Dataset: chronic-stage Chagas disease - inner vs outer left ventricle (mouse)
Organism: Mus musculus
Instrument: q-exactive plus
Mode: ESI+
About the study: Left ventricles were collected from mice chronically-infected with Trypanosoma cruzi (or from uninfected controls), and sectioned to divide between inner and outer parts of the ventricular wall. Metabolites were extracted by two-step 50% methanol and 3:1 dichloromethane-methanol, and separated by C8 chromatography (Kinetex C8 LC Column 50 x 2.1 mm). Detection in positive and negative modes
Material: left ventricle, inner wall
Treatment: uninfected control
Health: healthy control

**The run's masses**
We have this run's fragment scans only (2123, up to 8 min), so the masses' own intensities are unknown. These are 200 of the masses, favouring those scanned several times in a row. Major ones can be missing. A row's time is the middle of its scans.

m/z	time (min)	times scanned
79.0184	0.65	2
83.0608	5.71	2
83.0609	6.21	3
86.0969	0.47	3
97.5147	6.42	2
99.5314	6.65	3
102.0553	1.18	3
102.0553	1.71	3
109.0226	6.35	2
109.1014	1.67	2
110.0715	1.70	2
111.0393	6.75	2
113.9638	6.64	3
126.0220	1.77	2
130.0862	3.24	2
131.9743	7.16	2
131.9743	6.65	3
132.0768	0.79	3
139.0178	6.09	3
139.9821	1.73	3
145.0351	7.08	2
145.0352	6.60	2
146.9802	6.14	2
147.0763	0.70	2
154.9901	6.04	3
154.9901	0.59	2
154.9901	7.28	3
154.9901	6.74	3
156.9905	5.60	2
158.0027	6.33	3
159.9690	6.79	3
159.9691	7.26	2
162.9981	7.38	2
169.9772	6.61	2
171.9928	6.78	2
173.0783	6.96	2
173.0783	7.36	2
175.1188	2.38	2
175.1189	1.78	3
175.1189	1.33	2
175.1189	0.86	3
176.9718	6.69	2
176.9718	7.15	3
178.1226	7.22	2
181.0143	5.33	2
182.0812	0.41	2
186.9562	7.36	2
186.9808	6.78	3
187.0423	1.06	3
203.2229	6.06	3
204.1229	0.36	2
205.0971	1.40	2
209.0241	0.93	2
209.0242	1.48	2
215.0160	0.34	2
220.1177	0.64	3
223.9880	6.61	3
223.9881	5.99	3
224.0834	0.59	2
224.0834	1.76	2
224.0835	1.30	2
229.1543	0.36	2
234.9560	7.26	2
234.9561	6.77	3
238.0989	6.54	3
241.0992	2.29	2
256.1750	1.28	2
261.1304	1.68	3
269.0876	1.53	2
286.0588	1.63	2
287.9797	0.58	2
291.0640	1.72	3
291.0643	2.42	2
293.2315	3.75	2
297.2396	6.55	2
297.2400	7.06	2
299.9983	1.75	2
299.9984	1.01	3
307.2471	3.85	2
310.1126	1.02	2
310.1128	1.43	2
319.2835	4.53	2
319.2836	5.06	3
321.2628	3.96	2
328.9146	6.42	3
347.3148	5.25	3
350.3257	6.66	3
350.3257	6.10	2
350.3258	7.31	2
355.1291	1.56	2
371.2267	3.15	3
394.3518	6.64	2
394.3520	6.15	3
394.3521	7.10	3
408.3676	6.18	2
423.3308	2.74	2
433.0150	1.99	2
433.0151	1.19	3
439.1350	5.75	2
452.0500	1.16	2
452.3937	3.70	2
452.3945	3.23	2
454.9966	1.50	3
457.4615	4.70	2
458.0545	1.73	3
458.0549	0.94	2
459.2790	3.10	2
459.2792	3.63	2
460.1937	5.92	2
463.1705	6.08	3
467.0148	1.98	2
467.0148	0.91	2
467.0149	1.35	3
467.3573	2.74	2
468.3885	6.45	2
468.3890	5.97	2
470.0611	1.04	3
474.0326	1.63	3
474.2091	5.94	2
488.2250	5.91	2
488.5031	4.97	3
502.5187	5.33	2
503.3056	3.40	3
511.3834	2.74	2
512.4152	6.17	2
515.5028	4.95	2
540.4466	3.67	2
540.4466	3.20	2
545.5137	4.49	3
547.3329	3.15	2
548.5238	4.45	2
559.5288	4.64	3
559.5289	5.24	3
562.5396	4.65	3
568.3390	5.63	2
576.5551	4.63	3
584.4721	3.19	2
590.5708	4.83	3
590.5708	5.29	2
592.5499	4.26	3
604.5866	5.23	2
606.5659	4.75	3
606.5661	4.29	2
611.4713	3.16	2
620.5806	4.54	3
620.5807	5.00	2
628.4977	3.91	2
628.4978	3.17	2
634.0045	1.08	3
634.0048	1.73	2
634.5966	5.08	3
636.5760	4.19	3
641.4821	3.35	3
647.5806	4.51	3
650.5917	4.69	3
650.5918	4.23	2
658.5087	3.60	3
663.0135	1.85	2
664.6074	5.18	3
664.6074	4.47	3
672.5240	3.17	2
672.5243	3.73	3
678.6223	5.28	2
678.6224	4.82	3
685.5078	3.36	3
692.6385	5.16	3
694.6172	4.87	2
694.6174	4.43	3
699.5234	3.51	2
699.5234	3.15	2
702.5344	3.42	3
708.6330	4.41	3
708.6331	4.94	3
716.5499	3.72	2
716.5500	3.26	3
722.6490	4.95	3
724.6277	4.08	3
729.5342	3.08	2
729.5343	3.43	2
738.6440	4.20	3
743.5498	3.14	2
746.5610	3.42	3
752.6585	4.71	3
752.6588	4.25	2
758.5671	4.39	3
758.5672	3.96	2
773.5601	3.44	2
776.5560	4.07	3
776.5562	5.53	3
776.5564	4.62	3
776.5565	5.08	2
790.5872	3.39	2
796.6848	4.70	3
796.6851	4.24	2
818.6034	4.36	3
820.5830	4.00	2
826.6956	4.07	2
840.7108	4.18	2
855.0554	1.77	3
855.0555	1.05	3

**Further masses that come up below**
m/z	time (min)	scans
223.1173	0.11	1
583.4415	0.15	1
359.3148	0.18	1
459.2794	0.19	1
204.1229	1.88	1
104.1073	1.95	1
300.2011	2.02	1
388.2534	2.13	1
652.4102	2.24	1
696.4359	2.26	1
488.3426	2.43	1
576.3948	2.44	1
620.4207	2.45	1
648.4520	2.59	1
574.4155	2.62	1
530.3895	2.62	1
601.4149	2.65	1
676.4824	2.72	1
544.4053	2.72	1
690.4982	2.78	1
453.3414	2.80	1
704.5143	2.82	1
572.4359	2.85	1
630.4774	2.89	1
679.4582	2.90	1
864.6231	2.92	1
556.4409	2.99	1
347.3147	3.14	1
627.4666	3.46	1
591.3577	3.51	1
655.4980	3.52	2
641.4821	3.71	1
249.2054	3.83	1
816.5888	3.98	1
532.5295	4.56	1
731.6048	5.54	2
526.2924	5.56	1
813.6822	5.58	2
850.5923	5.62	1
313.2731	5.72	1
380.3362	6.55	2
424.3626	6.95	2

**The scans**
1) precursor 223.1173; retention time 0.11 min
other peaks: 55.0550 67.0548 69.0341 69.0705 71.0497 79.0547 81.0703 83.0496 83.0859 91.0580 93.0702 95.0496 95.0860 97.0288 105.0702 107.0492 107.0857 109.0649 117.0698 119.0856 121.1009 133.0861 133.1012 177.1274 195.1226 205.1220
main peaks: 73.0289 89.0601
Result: Tentatively 2-[2-[2-(2-hydroxyethoxy)ethoxy]ethoxy]ethyl formate, O=COCCOCCOCCOCCO or a related isomer (C9H18O6, [M+H]+). Estimated probability 0.52.
Annotated peaks:
- 195.1226: C8H19O5+ (CO lost)
- 109.0649: C7H9O+
- 107.0857: C8H11+
- 105.0702: C8H9+
- 97.0288: C5H5O2+
- 95.0860: C7H11+
- 95.0496: C6H7O+
- 93.0702: C7H9+
- 89.0601: C4H9O2+
- 83.0859: C6H11+
- 83.0496: C5H7O+
- 81.0703: C6H9+
- 79.0547: C6H7+
- 73.0289: C3H5O2+
- 69.0705: C5H9+
- 69.0341: C4H5O+
- 67.0548: C5H7+
- 55.0550: C4H7+
Structure candidates for C9H18O6 [M+H]+, most likely first:
- 2-[2-[2-(2-hydroxyethoxy)ethoxy]ethoxy]ethyl formate, O=COCCOCCOCCOCCO 41%
- not listed 59%

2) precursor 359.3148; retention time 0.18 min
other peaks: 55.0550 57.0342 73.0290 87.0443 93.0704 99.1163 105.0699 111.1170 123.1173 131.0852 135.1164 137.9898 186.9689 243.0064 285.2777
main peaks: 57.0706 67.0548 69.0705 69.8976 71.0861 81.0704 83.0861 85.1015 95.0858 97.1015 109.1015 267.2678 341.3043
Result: [M+H]+ of MG 18:0, C21H42O4; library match, given at the level the spectrum supports. (monoacylglycerol).
Annotated peaks:
- 341.3043: C21H41O3+ (H2O lost)
- 135.1164: C10H15+
- 123.1173: C9H15+
- 111.1170: C8H15+
- 109.1015: C8H13+
- 99.1163: C7H15+
- 97.1015: C7H13+
- 95.0858: C7H11+
- 93.0704: C7H9+
- 85.1015: C6H13+
- 83.0861: C6H11+
- 81.0704: C6H9+
- 71.0861: C5H11+
- 69.0705: C5H9+
- 67.0548: C5H7+
- 57.0706: C4H9+
- 57.0342: C3H5O+
- 55.0550: C4H7+

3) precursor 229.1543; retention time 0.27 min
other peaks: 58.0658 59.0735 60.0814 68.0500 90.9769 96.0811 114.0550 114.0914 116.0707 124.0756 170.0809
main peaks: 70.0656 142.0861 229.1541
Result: [M]+ of C11H21N2O3, probably Tmap, CC(C(=O)N1CCCC1C(=O)[O-])[N+](C)(C)C. Estimated probability 0.70. Class: Carboxylic acids and derivatives.
Annotated peaks:
- 229.1541: C11H21N2O3+ (precursor)
- 170.0809: C8H12NO3+ (C3H9N lost)
- 142.0861: C7H12NO2+ (C4H9NO lost)
- 124.0756: C7H10NO+
- 114.0914: C6H12NO+
- 114.0550: C5H8NO2+
- 70.0656: C4H8N+ pyrrolinium (proline/pyrrolidine immonium)
- 60.0814: C3H10N+ protonated trimethylamine
- 58.0658: C3H8N+
Structure candidates for C11H20N2O3 [M]+, most likely first:
- Tmap, CC(C(=O)N1CCCC1C(=O)[O-])[N+](C)(C)C 70%
- not listed 30%

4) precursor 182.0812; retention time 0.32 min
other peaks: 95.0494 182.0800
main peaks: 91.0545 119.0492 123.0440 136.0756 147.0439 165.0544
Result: [M+H]+ of Tyrosine (C9H11NO3); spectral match. Oc1ccc(CC(N)C(=O)O)cc1. Belongs to Organic acids and derivatives / Carboxylic acids and derivatives.
Annotated peaks:
- 182.0800: C9H12NO3+ (precursor)
- 165.0544: C9H9O3+ (NH3 lost)
- 147.0439: C9H7O2+ (H2O + NH3 lost)
- 136.0756: C8H10NO+ (CH2O2 lost)
- 123.0440: C7H7O2+ (C2H5NO lost)
- 119.0492: C8H7O+ (CH5NO2 lost)
- 95.0494: C6H7O+ (C3H5NO2 lost)
- 91.0545: C7H7+ (C2H5NO3 lost)

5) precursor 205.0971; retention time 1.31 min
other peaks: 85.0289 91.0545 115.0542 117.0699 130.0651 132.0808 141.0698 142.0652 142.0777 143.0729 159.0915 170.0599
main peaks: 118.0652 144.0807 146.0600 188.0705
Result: Putatively Tryptophan (C11H12N2O2, [M+H]+): NC(Cc1c[nH]c2ccccc12)C(=O)O. (Organoheterocyclic compounds / Indoles and derivatives).
Annotated peaks:
- 188.0705: C11H10NO2+ (NH3 lost)
- 170.0599: C11H8NO+ (H2O + NH3 lost)
- 159.0915: C10H11N2+ tryptophan immonium
- 146.0600: C9H8NO+ (C2H5NO lost)
- 144.0807: C10H10N+ (CH3NO2 lost)
- 142.0652: C10H8N+ (CH5NO2 lost)
- 132.0808: C9H10N+ (piece *Cc1c[nH]c2ccccc12)
- 130.0651: C9H8N+ indolylmethyl (quinolinium)
- 118.0652: C8H8N+ (piece *c1c[nH]c2ccccc12)
- 117.0699: C9H9+ (C2H4N2O2 lost)
- 115.0542: C9H7+ (C2H6N2O2 lost)
- 91.0545: C7H7+

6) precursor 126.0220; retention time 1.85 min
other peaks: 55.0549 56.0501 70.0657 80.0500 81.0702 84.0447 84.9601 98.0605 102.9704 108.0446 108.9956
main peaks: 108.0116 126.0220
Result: Taurine, NCCS(=O)(=O)O; C2H7NO3S, [M+H]+. No standard was run. Estimated probability 0.98. Class: Organic sulfonic acids and derivatives.
Annotated peaks:
- 126.0220: C2H8NO3S+ (precursor)
- 108.9956: C2H5O3S+ (NH3 lost)
- 108.0116: C2H6NO2S+ (H2O lost)
Structure candidates for C2H7NO3S [M+H]+, most likely first:
- Taurine, NCCS(=O)(=O)O 98%
- not listed 2%

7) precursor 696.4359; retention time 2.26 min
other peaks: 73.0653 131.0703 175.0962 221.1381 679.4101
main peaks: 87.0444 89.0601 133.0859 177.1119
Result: [M+NH4]+ of C30H62O16, probably HO-PEG15-OH, OCCOCCOCCOCCOCCOCCOCCOCCOCCOCCOCCOCCOCCOCCOCCO. Estimated probability 0.89. Class: Organooxygen compounds.
Annotated peaks:
- 221.1381: C10H21O5+ (piece *CCOCCOCCOCCOCCO)
- 175.0962: C8H15O4+
- 131.0703: C6H11O3+
- 89.0601: C4H9O2+ (piece *CCOCCO)
- 87.0444: C4H7O2+
Structure candidates for C30H62O16 [M+NH4]+, most likely first:
- HO-PEG15-OH, OCCOCCOCCOCCOCCOCCOCCOCCOCCOCCOCCOCCOCCOCCOCCO 89%
- not listed 11%

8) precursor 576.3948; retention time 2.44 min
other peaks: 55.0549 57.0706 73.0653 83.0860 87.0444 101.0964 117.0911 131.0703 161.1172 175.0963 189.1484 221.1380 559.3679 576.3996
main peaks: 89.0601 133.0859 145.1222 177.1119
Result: Tentatively CCCCOCCOCCOCCOCCOCCOCCOCCOCCOCCOCCOCCO (C26H54O12, [M+NH4]+). Estimated probability 0.67. Class: Organooxygen compounds.
Annotated peaks:
- 576.3996: C26H58NO12+ (precursor)
- 559.3679: C26H55O12+ (NH3 lost)
- 221.1380: C10H21O5+
- 189.1484: C10H21O3+
- 145.1222: C8H17O2+
- 117.0911: C6H13O2+
- 101.0964: C6H13O+
- 89.0601: C4H9O2+
- 87.0444: C4H7O2+
- 83.0860: C6H11+
- 73.0653: C4H9O+
- 57.0706: C4H9+
- 55.0549: C4H7+
Structure candidates for C26H54O12 [M+NH4]+, most likely first:
- CCCCOCCOCCOCCOCCOCCOCCOCCOCCOCCOCCOCCO 67%
- not listed 33%

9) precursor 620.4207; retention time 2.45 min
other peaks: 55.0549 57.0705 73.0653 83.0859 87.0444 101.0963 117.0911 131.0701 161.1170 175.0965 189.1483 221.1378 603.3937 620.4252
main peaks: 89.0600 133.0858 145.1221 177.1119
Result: Tentatively CCCCOCCOCCOCCOCCOCCOCCOCCOCCOCCOCCOCCOCCO (C28H58O13, [M+NH4]+). Estimated probability 0.54. Class: Organooxygen compounds.
Annotated peaks:
- 620.4252: C28H62NO13+ (precursor)
- 221.1378: C10H21O5+
- 189.1483: C10H21O3+
- 145.1221: C8H17O2+
- 117.0911: C6H13O2+
- 101.0963: C6H13O+
- 89.0600: C4H9O2+
- 87.0444: C4H7O2+
- 73.0653: C4H9O+
- 57.0705: C4H9+
- 55.0549: C4H7+
Structure candidates for C28H58O13 [M+NH4]+, most likely first:
- CCCCOCCOCCOCCOCCOCCOCCOCCOCCOCCOCCOCCOCCO 54%
- CCC(C)OCCOCCOCCOCCOCCOCCOCCOCCOCCOCCOCCOCCO 4%
- not listed 42%

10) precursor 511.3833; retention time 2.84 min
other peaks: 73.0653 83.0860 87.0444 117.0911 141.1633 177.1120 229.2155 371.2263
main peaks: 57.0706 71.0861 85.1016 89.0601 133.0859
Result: Tentatively CCCCCCCCCCOCCOCCOCCOCCOCCOCCOCCOCCO or a related isomer (C26H54O9, [M+H]+). Estimated probability 0.62. Class: Organooxygen compounds.
Annotated peaks:
- 89.0601: C4H9O2+
- 87.0444: C4H7O2+
- 85.1016: C6H13+
- 73.0653: C4H9O+
- 71.0861: C5H11+
- 57.0706: C4H9+

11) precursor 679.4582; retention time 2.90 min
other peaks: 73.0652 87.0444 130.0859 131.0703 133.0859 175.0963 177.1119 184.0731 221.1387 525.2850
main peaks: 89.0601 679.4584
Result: Tentatively CCCCCCCCCCCOCCOCCOCCOCCOCCOCCOCCOCCOCCOCCOCCO or a related isomer (C33H68O12, [M+Na]+). Estimated probability 0.54. Class: Organooxygen compounds. This ion alone may not settle the call.
Annotated peaks:
- 679.4584: C33H68NaO12+ (precursor)
- 89.0601: C4H9O2+
- 87.0444: C4H7O2+

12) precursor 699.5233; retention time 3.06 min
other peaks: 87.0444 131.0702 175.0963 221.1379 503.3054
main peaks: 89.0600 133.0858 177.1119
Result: Tentatively CCCCCCCCCCCCCCOCCOCCOCCOCCOCCOCCOCCOCCOCCOCCOCCO or a related isomer (C36H74O12, [M+H]+). Estimated probability 0.60. Class: Organooxygen compounds.
Annotated peaks:
- 89.0600: C4H9O2+
- 87.0444: C4H7O2+

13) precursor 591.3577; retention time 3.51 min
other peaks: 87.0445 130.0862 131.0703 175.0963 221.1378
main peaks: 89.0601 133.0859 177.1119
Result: [M+H]+ of HO-PEG13-OH (C26H54O14); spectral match. OCCOCCOCCOCCOCCOCCOCCOCCOCCOCCOCCOCCOCCO No standard was run, so an isomer is possible.
Annotated peaks:
- 221.1378: C10H21O5+ (piece *CCOCCOCCOCCOCCO)
- 175.0963: C8H15O4+
- 131.0703: C6H11O3+
- 89.0601: C4H9O2+ (piece *CCOCCO)
- 87.0445: C4H7O2+

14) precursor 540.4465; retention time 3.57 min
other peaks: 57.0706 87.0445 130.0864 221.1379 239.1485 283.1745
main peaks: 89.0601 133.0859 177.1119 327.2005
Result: Tentatively CCCCCCCCCCCCCCOCCOCCOCCOCCOCCOCCOCCO or a related isomer (C28H58O8, [M+NH4]+). Estimated probability 0.61. Class: Organooxygen compounds.
Annotated peaks:
- 327.2005: C14H31O8+

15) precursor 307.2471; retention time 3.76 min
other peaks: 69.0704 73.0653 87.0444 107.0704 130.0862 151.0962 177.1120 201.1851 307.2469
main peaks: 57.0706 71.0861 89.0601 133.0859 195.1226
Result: [M+H]+ of C16H34O5, probably CCCCCCCCOCCOCCOCCOCCO. Estimated probability 0.82. Class: Organooxygen compounds.
Annotated peaks:
- 307.2469: C16H35O5+ (precursor)
- 195.1226: C8H19O5+ (piece *OCCOCCOCCOCCO)
- 151.0962: C6H15O4+ (piece *OCCOCCOCCO)
- 107.0704: C4H11O3+ (piece *OCCOCCO)
- 89.0601: C4H9O2+ (piece *CCOCCO)
- 71.0861: C5H11+ (piece *CCCCC)
- 69.0704: C5H9+
- 57.0706: C4H9+ (piece *CCCC)
Structure candidates for C16H34O5 [M+H]+, most likely first:
- CCCCCCCCOCCOCCOCCOCCO 82%
- not listed 18%

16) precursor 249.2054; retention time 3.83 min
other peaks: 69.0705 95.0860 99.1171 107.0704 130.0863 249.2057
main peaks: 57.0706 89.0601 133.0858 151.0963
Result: [M+H]+ of C13H28O4, probably 2-[2-(2-heptoxyethoxy)ethoxy]ethanol, CCCCCCCOCCOCCOCCO. Estimated probability 0.75. Class: Organooxygen compounds.
Annotated peaks:
- 249.2057: C13H29O4+ (precursor)
- 151.0963: C6H15O4+ (piece *OCCOCCOCCO)
- 107.0704: C4H11O3+ (piece *OCCOCCO)
- 89.0601: C4H9O2+ (piece *CCOCCO)
- 57.0706: C4H9+ (piece *CCCC)
Structure candidates for C13H28O4 [M+H]+, most likely first:
- 2-[2-(2-heptoxyethoxy)ethoxy]ethanol, CCCCCCCOCCOCCOCCO 75%
- not listed 25%

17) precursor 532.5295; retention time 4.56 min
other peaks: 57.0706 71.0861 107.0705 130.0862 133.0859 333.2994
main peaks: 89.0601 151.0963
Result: Tentatively 2-[2-(2-hexacosoxyethoxy)ethoxy]ethanol, CCCCCCCCCCCCCCCCCCCCCCCCCCOCCOCCOCCO or a related isomer (C32H66O4, [M+NH4]+). Estimated probability 0.51. Class: Organooxygen compounds.
Annotated peaks:
- 151.0963: C6H15O4+
- 57.0706: C4H9+
Structure candidates for C32H66O4 [M+NH4]+, most likely first:
- 2-[2-(2-hexacosoxyethoxy)ethoxy]ethanol, CCCCCCCCCCCCCCCCCCCCCCCCCCOCCOCCOCCO 32%
- 1-[2-[2-(2-tridecoxyethoxy)ethoxy]ethoxy]tridecane, CCCCCCCCCCCCCOCCOCCOCCOCCCCCCCCCCCCC 6%
- not listed 62%

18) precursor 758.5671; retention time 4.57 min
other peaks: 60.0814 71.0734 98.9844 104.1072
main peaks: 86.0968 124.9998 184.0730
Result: Level 3: PC 34:2 | C42H80NO8P | [M+H]+.
Annotated peaks:
- 184.0730: C5H15NO4P+
- 124.9998: C2H6O4P+
- 86.0968: C5H12N+
- 60.0814: C3H10N+

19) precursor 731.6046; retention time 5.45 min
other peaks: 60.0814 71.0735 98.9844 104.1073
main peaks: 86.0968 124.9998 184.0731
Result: sphingomyelin; SM 36:1;O2; C41H83N2O6P; [M+H]+.
Annotated peaks:
- 184.0731: C5H15NO4P+
- 124.9998: C2H6O4P+
- 86.0968: C5H12N+
- 60.0814: C3H10N+

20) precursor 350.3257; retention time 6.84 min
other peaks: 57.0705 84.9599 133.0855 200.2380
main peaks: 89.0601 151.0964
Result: Tentatively 2-[2-(2-tridecoxyethoxy)ethoxy]ethanol, CCCCCCCCCCCCCOCCOCCOCCO or a related isomer (C19H40O4, [M+NH4]+). Estimated probability 0.52. Class: Organooxygen compounds.
Annotated peaks:
- 151.0964: C6H15O4+
Structure candidates for C19H40O4 [M+NH4]+, most likely first:
- 2-[2-(2-tridecoxyethoxy)ethoxy]ethanol, CCCCCCCCCCCCCOCCOCCOCCO 48%
- 2-[2-(2-tridecan-2-yloxyethoxy)ethoxy]ethanol, CCCCCCCCCCCC(C)OCCOCCOCCO 9%
- not listed 43%

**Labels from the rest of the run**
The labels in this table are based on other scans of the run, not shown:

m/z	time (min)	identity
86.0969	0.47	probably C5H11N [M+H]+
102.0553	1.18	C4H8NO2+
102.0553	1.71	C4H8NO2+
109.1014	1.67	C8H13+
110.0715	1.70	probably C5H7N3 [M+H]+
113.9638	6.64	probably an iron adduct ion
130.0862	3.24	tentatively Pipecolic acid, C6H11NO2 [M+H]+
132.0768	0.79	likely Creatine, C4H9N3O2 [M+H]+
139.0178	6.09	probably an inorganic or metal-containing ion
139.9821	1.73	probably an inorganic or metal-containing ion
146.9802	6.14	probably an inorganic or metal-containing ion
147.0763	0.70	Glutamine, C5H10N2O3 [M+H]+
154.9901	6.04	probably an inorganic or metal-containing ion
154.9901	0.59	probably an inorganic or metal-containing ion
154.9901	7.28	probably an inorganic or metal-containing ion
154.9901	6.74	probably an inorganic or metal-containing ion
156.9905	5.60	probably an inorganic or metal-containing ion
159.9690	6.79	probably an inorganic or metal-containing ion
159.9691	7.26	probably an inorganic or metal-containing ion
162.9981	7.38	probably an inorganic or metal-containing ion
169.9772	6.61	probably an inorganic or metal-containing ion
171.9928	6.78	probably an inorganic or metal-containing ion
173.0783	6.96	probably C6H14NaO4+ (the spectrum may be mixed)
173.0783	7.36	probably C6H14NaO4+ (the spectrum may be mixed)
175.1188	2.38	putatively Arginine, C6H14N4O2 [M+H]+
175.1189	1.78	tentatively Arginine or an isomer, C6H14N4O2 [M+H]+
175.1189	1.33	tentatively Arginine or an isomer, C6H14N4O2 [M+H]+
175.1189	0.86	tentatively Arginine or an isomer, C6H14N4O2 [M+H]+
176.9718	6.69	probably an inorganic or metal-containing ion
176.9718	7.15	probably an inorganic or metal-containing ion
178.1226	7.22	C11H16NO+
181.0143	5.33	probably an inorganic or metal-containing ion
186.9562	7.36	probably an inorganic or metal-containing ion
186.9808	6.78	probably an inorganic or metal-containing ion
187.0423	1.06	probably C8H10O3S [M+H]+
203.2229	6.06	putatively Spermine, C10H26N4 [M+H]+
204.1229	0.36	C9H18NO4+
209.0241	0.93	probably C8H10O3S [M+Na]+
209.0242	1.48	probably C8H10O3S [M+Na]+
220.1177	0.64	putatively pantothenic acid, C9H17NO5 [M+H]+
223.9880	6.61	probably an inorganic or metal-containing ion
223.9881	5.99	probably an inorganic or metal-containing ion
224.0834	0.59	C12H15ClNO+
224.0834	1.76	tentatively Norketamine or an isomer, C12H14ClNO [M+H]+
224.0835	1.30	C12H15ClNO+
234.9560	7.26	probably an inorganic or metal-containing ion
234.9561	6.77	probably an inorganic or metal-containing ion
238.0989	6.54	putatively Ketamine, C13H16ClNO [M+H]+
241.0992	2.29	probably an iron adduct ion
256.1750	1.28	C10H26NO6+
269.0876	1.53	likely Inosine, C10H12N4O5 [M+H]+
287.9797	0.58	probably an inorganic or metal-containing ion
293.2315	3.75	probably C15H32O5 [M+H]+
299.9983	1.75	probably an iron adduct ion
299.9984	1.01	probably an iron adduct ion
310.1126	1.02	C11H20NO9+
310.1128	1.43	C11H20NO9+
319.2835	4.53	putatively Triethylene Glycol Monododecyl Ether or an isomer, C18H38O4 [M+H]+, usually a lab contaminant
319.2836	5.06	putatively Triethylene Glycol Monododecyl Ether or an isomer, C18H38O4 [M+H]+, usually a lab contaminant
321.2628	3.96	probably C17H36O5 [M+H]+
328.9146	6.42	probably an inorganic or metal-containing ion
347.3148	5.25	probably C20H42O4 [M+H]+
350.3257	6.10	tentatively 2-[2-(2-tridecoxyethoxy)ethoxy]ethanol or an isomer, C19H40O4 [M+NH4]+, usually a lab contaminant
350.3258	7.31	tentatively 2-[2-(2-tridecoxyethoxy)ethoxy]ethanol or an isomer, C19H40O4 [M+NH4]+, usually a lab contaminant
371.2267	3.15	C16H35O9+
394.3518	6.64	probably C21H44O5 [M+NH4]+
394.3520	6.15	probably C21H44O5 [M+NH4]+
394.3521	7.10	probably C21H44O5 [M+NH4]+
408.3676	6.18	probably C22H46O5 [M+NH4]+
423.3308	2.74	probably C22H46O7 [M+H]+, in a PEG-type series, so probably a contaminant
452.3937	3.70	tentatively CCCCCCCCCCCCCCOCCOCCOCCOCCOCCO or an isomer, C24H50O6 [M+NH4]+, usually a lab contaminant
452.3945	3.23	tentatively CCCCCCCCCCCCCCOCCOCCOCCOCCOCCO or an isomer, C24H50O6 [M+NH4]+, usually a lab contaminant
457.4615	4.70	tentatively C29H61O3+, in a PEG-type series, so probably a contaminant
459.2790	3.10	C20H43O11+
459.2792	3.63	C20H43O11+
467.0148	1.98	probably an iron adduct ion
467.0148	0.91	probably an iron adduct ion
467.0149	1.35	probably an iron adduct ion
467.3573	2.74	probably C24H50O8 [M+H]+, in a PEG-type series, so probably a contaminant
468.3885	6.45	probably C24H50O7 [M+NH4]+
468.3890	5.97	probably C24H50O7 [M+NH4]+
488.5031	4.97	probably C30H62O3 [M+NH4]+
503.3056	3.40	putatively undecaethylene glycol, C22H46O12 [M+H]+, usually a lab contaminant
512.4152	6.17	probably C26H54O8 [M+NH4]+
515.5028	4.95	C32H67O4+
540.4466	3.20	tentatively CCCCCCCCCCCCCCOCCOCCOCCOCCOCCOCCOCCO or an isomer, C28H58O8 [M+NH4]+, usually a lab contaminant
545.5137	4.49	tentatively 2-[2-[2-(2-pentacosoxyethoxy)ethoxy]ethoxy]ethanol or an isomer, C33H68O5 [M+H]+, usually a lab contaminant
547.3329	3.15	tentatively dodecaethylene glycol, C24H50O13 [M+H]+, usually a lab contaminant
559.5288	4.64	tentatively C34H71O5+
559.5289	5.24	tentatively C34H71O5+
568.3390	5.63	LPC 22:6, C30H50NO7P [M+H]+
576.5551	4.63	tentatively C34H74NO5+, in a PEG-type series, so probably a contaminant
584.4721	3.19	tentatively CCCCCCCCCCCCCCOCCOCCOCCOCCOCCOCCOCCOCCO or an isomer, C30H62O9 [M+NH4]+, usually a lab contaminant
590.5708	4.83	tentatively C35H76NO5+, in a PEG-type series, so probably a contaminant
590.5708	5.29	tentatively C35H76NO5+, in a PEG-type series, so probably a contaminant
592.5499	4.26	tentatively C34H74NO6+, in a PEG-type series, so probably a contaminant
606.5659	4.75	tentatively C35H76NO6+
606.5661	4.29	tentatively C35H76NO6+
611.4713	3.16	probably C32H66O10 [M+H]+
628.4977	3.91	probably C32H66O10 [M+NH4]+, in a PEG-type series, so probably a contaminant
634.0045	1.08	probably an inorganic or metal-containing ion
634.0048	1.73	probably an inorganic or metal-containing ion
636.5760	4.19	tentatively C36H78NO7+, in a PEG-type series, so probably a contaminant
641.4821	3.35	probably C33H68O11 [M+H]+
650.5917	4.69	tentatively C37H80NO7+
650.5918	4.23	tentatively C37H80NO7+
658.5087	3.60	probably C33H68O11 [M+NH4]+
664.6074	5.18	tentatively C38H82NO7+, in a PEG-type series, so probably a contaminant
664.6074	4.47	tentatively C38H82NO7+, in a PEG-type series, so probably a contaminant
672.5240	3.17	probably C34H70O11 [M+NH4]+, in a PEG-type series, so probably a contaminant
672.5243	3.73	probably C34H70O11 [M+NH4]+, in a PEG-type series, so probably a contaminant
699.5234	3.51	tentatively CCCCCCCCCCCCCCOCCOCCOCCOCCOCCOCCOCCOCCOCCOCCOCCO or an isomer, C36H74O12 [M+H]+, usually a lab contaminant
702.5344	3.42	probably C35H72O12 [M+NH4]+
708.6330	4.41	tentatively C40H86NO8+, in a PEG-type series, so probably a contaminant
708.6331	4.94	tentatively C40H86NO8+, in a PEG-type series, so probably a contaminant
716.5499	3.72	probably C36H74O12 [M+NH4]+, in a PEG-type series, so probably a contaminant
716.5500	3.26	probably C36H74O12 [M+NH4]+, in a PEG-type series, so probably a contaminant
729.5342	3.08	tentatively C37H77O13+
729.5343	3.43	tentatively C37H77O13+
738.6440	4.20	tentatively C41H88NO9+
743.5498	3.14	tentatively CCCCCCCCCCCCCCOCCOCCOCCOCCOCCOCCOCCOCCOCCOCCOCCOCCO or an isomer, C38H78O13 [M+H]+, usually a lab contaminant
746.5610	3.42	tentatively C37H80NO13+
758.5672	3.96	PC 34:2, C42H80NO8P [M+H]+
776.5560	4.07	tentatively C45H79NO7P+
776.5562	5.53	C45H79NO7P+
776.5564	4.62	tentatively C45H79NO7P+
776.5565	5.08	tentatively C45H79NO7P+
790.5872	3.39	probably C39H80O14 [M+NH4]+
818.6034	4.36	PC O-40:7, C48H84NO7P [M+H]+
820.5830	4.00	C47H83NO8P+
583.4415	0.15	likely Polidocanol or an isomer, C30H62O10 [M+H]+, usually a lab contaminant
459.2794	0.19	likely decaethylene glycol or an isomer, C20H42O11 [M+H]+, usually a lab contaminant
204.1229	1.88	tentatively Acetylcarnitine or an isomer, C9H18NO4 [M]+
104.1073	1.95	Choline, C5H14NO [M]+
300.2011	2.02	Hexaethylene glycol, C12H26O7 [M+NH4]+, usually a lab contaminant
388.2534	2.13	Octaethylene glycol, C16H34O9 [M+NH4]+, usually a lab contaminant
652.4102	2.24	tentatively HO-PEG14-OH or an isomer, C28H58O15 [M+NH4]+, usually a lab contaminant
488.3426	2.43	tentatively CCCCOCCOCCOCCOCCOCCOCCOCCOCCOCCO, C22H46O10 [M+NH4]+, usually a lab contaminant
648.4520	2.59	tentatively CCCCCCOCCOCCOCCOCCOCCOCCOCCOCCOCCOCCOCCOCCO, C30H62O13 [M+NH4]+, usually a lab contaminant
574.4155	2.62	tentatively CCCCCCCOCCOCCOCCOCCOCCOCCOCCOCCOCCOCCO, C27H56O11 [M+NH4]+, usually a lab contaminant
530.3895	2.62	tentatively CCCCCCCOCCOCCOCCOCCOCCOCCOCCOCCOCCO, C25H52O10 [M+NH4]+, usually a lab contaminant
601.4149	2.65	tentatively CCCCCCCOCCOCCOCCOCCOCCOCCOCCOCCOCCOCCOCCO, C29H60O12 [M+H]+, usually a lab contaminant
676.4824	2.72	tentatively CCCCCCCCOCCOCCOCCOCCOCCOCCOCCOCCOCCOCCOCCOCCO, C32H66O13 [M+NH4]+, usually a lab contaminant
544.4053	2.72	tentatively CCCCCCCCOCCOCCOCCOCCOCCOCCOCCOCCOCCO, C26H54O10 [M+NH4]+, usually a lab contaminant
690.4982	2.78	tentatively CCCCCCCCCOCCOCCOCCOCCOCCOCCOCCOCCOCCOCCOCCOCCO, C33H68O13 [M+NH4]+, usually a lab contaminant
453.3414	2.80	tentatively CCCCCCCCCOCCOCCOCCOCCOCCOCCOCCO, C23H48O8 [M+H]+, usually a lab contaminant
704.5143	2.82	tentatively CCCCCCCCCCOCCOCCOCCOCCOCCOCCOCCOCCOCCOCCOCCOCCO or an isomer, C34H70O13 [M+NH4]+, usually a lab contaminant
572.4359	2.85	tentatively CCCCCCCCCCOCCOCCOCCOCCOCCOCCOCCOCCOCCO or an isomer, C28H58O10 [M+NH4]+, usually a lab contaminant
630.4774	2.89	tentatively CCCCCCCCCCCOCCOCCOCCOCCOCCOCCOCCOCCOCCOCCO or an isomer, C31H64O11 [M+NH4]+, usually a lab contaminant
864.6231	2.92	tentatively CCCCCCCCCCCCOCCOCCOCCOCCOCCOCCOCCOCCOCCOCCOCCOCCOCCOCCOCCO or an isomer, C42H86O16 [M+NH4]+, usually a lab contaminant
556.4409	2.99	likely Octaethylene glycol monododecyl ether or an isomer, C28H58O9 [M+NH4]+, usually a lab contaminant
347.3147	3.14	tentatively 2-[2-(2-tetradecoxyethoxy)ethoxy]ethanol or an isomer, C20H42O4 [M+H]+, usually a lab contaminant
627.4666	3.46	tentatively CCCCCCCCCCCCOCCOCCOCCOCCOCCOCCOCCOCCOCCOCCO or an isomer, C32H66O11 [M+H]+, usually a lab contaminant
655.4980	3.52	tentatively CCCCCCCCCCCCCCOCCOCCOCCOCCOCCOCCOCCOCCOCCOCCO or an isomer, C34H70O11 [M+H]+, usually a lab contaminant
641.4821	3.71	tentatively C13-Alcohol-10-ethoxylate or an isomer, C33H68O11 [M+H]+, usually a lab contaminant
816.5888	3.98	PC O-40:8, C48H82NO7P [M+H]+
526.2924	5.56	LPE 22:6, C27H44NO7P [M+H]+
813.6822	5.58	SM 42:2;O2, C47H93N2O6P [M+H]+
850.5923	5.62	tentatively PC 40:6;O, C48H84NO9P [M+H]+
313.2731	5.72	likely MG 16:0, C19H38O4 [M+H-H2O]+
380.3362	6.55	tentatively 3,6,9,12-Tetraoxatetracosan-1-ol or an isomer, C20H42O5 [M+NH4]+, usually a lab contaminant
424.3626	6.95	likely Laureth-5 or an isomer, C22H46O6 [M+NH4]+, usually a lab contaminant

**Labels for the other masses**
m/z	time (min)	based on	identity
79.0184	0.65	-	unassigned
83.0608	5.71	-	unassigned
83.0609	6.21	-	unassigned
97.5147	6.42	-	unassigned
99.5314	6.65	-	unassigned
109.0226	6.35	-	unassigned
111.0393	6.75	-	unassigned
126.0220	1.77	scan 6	Taurine, C2H7NO3S [M+H]+
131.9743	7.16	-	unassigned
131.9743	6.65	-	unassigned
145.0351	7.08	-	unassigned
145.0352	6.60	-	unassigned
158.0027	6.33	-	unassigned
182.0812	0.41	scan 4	putatively Tyrosine, C9H11NO3 [M+H]+
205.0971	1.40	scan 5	putatively Tryptophan, C11H12N2O2 [M+H]+
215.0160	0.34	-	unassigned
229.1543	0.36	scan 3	likely Tmap, C11H21N2O3 [M]+
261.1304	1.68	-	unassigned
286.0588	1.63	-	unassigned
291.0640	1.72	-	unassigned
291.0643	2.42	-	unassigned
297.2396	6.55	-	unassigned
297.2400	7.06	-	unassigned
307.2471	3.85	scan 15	likely CCCCCCCCOCCOCCOCCOCCO, C16H34O5 [M+H]+, usually a lab contaminant
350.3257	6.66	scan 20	tentatively 2-[2-(2-tridecoxyethoxy)ethoxy]ethanol or an isomer, C19H40O4 [M+NH4]+, usually a lab contaminant
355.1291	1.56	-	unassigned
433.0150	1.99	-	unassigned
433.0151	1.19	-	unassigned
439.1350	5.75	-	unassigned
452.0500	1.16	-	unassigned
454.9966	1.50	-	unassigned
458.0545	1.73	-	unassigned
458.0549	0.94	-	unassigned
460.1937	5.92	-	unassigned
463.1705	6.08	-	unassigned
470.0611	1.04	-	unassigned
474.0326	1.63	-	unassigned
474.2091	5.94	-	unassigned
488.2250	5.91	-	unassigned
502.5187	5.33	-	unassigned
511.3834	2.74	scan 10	tentatively CCCCCCCCCCOCCOCCOCCOCCOCCOCCOCCOCCO or an isomer, C26H54O9 [M+H]+, usually a lab contaminant
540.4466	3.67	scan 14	tentatively CCCCCCCCCCCCCCOCCOCCOCCOCCOCCOCCOCCO or an isomer, C28H58O8 [M+NH4]+, usually a lab contaminant
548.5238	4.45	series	likely a PEG-type polymer or detergent, one of a series 44.026 Da apart in neutral mass
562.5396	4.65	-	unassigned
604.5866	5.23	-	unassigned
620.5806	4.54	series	likely a PEG-type polymer or detergent, one of a series 44.026 Da apart in neutral mass
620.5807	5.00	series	likely a PEG-type polymer or detergent, one of a series 44.026 Da apart in neutral mass
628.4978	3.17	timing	probably [M+NH4]+ of the molecule that gives 611.4713 (C32H66O10)
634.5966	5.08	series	likely a PEG-type polymer or detergent, one of a series 44.026 Da apart in neutral mass
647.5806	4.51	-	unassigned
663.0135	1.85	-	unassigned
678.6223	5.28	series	likely a PEG-type polymer or detergent, one of a series 44.026 Da apart in neutral mass
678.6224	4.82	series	likely a PEG-type polymer or detergent, one of a series 44.026 Da apart in neutral mass
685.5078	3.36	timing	probably [M+H]+ of the molecule that gives 702.5344 (C35H72O12)
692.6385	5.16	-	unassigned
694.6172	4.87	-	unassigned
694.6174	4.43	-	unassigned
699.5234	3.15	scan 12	tentatively CCCCCCCCCCCCCCOCCOCCOCCOCCOCCOCCOCCOCCOCCOCCOCCO or an isomer, C36H74O12 [M+H]+, usually a lab contaminant
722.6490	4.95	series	likely a PEG-type polymer or detergent, one of a series 44.026 Da apart in neutral mass
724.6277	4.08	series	likely a PEG-type polymer or detergent, one of a series 44.026 Da apart in neutral mass
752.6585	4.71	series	likely a PEG-type polymer or detergent, one of a series 44.026 Da apart in neutral mass
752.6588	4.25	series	likely a PEG-type polymer or detergent, one of a series 44.026 Da apart in neutral mass
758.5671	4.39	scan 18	PC 34:2, C42H80NO8P [M+H]+
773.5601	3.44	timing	probably [M+H]+ of the molecule that gives 790.5872 (C39H80O14)
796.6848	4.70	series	likely a PEG-type polymer or detergent, one of a series 44.026 Da apart in neutral mass
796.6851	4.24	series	likely a PEG-type polymer or detergent, one of a series 44.026 Da apart in neutral mass
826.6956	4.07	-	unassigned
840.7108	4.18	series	likely a PEG-type polymer or detergent, one of a series 44.026 Da apart in neutral mass
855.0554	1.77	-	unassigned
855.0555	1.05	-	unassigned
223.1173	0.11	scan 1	tentatively 2-[2-[2-(2-hydroxyethoxy)ethoxy]ethoxy]ethyl formate or an isomer, C9H18O6 [M+H]+, usually a lab contaminant
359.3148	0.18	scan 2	putatively MG 18:0, C21H42O4 [M+H]+
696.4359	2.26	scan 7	likely HO-PEG15-OH, C30H62O16 [M+NH4]+, usually a lab contaminant
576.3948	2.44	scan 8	tentatively CCCCOCCOCCOCCOCCOCCOCCOCCOCCOCCOCCOCCO, C26H54O12 [M+NH4]+, usually a lab contaminant
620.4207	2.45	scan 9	tentatively CCCCOCCOCCOCCOCCOCCOCCOCCOCCOCCOCCOCCOCCO, C28H58O13 [M+NH4]+, usually a lab contaminant
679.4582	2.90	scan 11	tentatively CCCCCCCCCCCOCCOCCOCCOCCOCCOCCOCCOCCOCCOCCOCCO or an isomer, C33H68O12 [M+Na]+, usually a lab contaminant
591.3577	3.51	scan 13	putatively HO-PEG13-OH, C26H54O14 [M+H]+, usually a lab contaminant
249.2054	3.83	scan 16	likely 2-[2-(2-heptoxyethoxy)ethoxy]ethanol, C13H28O4 [M+H]+, usually a lab contaminant
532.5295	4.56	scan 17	tentatively 2-[2-(2-hexacosoxyethoxy)ethoxy]ethanol or an isomer, C32H66O4 [M+NH4]+, usually a lab contaminant
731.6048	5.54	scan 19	SM 36:1;O2, C41H83N2O6P [M+H]+

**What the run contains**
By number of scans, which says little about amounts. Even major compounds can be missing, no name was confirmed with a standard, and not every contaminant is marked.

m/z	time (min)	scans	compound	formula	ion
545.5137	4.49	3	tentatively 2-[2-[2-(2-pentacosoxyethoxy)ethoxy]ethoxy]ethanol or an isomer, usually a lab contaminant	C33H68O5	[M+H]+
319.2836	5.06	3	putatively Triethylene Glycol Monododecyl Ether or an isomer, usually a lab contaminant	C18H38O4	[M+H]+
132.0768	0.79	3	likely Creatine	C4H9N3O2	[M+H]+
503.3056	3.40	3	putatively undecaethylene glycol, usually a lab contaminant	C22H46O12	[M+H]+
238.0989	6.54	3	putatively Ketamine	C13H16ClNO	[M+H]+
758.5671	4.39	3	PC 34:2	C42H80NO8P	[M+H]+
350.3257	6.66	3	tentatively 2-[2-(2-tridecoxyethoxy)ethoxy]ethanol or an isomer, usually a lab contaminant	C19H40O4	[M+NH4]+
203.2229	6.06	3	putatively Spermine	C10H26N4	[M+H]+
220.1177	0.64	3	putatively pantothenic acid	C9H17NO5	[M+H]+
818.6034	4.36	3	PC O-40:7	C48H84NO7P	[M+H]+
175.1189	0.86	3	tentatively Arginine or an isomer	C6H14N4O2	[M+H]+
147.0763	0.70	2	Glutamine	C5H10N2O3	[M+H]+
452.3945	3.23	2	tentatively CCCCCCCCCCCCCCOCCOCCOCCOCCOCCO or an isomer, usually a lab contaminant	C24H50O6	[M+NH4]+
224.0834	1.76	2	tentatively Norketamine or an isomer	C12H14ClNO	[M+H]+
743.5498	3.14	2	tentatively CCCCCCCCCCCCCCOCCOCCOCCOCCOCCOCCOCCOCCOCCOCCOCCOCCO or an isomer, usually a lab contaminant	C38H78O13	[M+H]+
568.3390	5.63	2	LPC 22:6	C30H50NO7P	[M+H]+
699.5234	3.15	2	tentatively CCCCCCCCCCCCCCOCCOCCOCCOCCOCCOCCOCCOCCOCCOCCOCCO or an isomer, usually a lab contaminant	C36H74O12	[M+H]+
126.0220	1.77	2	Taurine	C2H7NO3S	[M+H]+
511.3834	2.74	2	tentatively CCCCCCCCCCOCCOCCOCCOCCOCCOCCOCCOCCO or an isomer, usually a lab contaminant	C26H54O9	[M+H]+
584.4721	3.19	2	tentatively CCCCCCCCCCCCCCOCCOCCOCCOCCOCCOCCOCCOCCO or an isomer, usually a lab contaminant	C30H62O9	[M+NH4]+
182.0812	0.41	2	putatively Tyrosine	C9H11NO3	[M+H]+
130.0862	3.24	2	tentatively Pipecolic acid	C6H11NO2	[M+H]+
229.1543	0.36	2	likely Tmap	C11H21N2O3	[M]+
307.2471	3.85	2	likely CCCCCCCCOCCOCCOCCOCCO, usually a lab contaminant	C16H34O5	[M+H]+
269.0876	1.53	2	likely Inosine	C10H12N4O5	[M+H]+
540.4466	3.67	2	tentatively CCCCCCCCCCCCCCOCCOCCOCCOCCOCCOCCOCCO or an isomer, usually a lab contaminant	C28H58O8	[M+NH4]+
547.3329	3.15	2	tentatively dodecaethylene glycol, usually a lab contaminant	C24H50O13	[M+H]+
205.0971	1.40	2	putatively Tryptophan	C11H12N2O2	[M+H]+
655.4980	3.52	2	tentatively CCCCCCCCCCCCCCOCCOCCOCCOCCOCCOCCOCCOCCOCCOCCO or an isomer, usually a lab contaminant	C34H70O11	[M+H]+
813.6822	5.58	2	SM 42:2;O2	C47H93N2O6P	[M+H]+
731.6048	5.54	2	SM 36:1;O2	C41H83N2O6P	[M+H]+
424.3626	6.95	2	likely Laureth-5 or an isomer, usually a lab contaminant	C22H46O6	[M+NH4]+
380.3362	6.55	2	tentatively 3,6,9,12-Tetraoxatetracosan-1-ol or an isomer, usually a lab contaminant	C20H42O5	[M+NH4]+
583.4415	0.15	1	likely Polidocanol or an isomer, usually a lab contaminant	C30H62O10	[M+H]+
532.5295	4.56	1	tentatively 2-[2-(2-hexacosoxyethoxy)ethoxy]ethanol or an isomer, usually a lab contaminant	C32H66O4	[M+NH4]+
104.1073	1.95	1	Choline	C5H14NO	[M]+
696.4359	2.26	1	likely HO-PEG15-OH, usually a lab contaminant	C30H62O16	[M+NH4]+
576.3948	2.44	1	tentatively CCCCOCCOCCOCCOCCOCCOCCOCCOCCOCCOCCOCCO, usually a lab contaminant	C26H54O12	[M+NH4]+
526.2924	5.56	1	LPE 22:6	C27H44NO7P	[M+H]+
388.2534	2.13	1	Octaethylene glycol, usually a lab contaminant	C16H34O9	[M+NH4]+
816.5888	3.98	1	PC O-40:8	C48H82NO7P	[M+H]+
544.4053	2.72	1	tentatively CCCCCCCCOCCOCCOCCOCCOCCOCCOCCOCCOCCO, usually a lab contaminant	C26H54O10	[M+NH4]+
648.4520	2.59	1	tentatively CCCCCCOCCOCCOCCOCCOCCOCCOCCOCCOCCOCCOCCOCCO, usually a lab contaminant	C30H62O13	[M+NH4]+
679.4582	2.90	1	tentatively CCCCCCCCCCCOCCOCCOCCOCCOCCOCCOCCOCCOCCOCCOCCO or an isomer, usually a lab contaminant	C33H68O12	[M+Na]+
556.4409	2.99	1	likely Octaethylene glycol monododecyl ether or an isomer, usually a lab contaminant	C28H58O9	[M+NH4]+
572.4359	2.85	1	tentatively CCCCCCCCCCOCCOCCOCCOCCOCCOCCOCCOCCOCCO or an isomer, usually a lab contaminant	C28H58O10	[M+NH4]+
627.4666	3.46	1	tentatively CCCCCCCCCCCCOCCOCCOCCOCCOCCOCCOCCOCCOCCOCCO or an isomer, usually a lab contaminant	C32H66O11	[M+H]+
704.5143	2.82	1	tentatively CCCCCCCCCCOCCOCCOCCOCCOCCOCCOCCOCCOCCOCCOCCOCCO or an isomer, usually a lab contaminant	C34H70O13	[M+NH4]+
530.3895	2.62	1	tentatively CCCCCCCOCCOCCOCCOCCOCCOCCOCCOCCOCCO, usually a lab contaminant	C25H52O10	[M+NH4]+
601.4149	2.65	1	tentatively CCCCCCCOCCOCCOCCOCCOCCOCCOCCOCCOCCOCCOCCO, usually a lab contaminant	C29H60O12	[M+H]+
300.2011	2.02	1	Hexaethylene glycol, usually a lab contaminant	C12H26O7	[M+NH4]+
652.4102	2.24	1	tentatively HO-PEG14-OH or an isomer, usually a lab contaminant	C28H58O15	[M+NH4]+
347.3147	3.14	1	tentatively 2-[2-(2-tetradecoxyethoxy)ethoxy]ethanol or an isomer, usually a lab contaminant	C20H42O4	[M+H]+
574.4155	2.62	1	tentatively CCCCCCCOCCOCCOCCOCCOCCOCCOCCOCCOCCOCCO, usually a lab contaminant	C27H56O11	[M+NH4]+
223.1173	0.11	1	tentatively 2-[2-[2-(2-hydroxyethoxy)ethoxy]ethoxy]ethyl formate or an isomer, usually a lab contaminant	C9H18O6	[M+H]+
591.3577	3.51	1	putatively HO-PEG13-OH, usually a lab contaminant	C26H54O14	[M+H]+
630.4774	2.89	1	tentatively CCCCCCCCCCCOCCOCCOCCOCCOCCOCCOCCOCCOCCOCCO or an isomer, usually a lab contaminant	C31H64O11	[M+NH4]+
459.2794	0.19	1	likely decaethylene glycol or an isomer, usually a lab contaminant	C20H42O11	[M+H]+
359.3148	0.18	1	putatively MG 18:0	C21H42O4	[M+H]+
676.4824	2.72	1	tentatively CCCCCCCCOCCOCCOCCOCCOCCOCCOCCOCCOCCOCCOCCOCCO, usually a lab contaminant	C32H66O13	[M+NH4]+
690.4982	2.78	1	tentatively CCCCCCCCCOCCOCCOCCOCCOCCOCCOCCOCCOCCOCCOCCOCCO, usually a lab contaminant	C33H68O13	[M+NH4]+
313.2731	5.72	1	likely MG 16:0	C19H38O4	[M+H-H2O]+
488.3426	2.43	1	tentatively CCCCOCCOCCOCCOCCOCCOCCOCCOCCOCCO, usually a lab contaminant	C22H46O10	[M+NH4]+
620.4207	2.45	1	tentatively CCCCOCCOCCOCCOCCOCCOCCOCCOCCOCCOCCOCCOCCO, usually a lab contaminant	C28H58O13	[M+NH4]+
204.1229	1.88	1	tentatively Acetylcarnitine or an isomer	C9H18NO4	[M]+
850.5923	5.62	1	tentatively PC 40:6;O	C48H84NO9P	[M+H]+
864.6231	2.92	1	tentatively CCCCCCCCCCCCOCCOCCOCCOCCOCCOCCOCCOCCOCCOCCOCCOCCOCCOCCOCCO or an isomer, usually a lab contaminant	C42H86O16	[M+NH4]+
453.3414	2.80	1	tentatively CCCCCCCCCOCCOCCOCCOCCOCCOCCOCCO, usually a lab contaminant	C23H48O8	[M+H]+
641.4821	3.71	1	tentatively C13-Alcohol-10-ethoxylate or an isomer, usually a lab contaminant	C33H68O11	[M+H]+
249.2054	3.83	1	likely 2-[2-(2-heptoxyethoxy)ethoxy]ethanol, usually a lab contaminant	C13H28O4	[M+H]+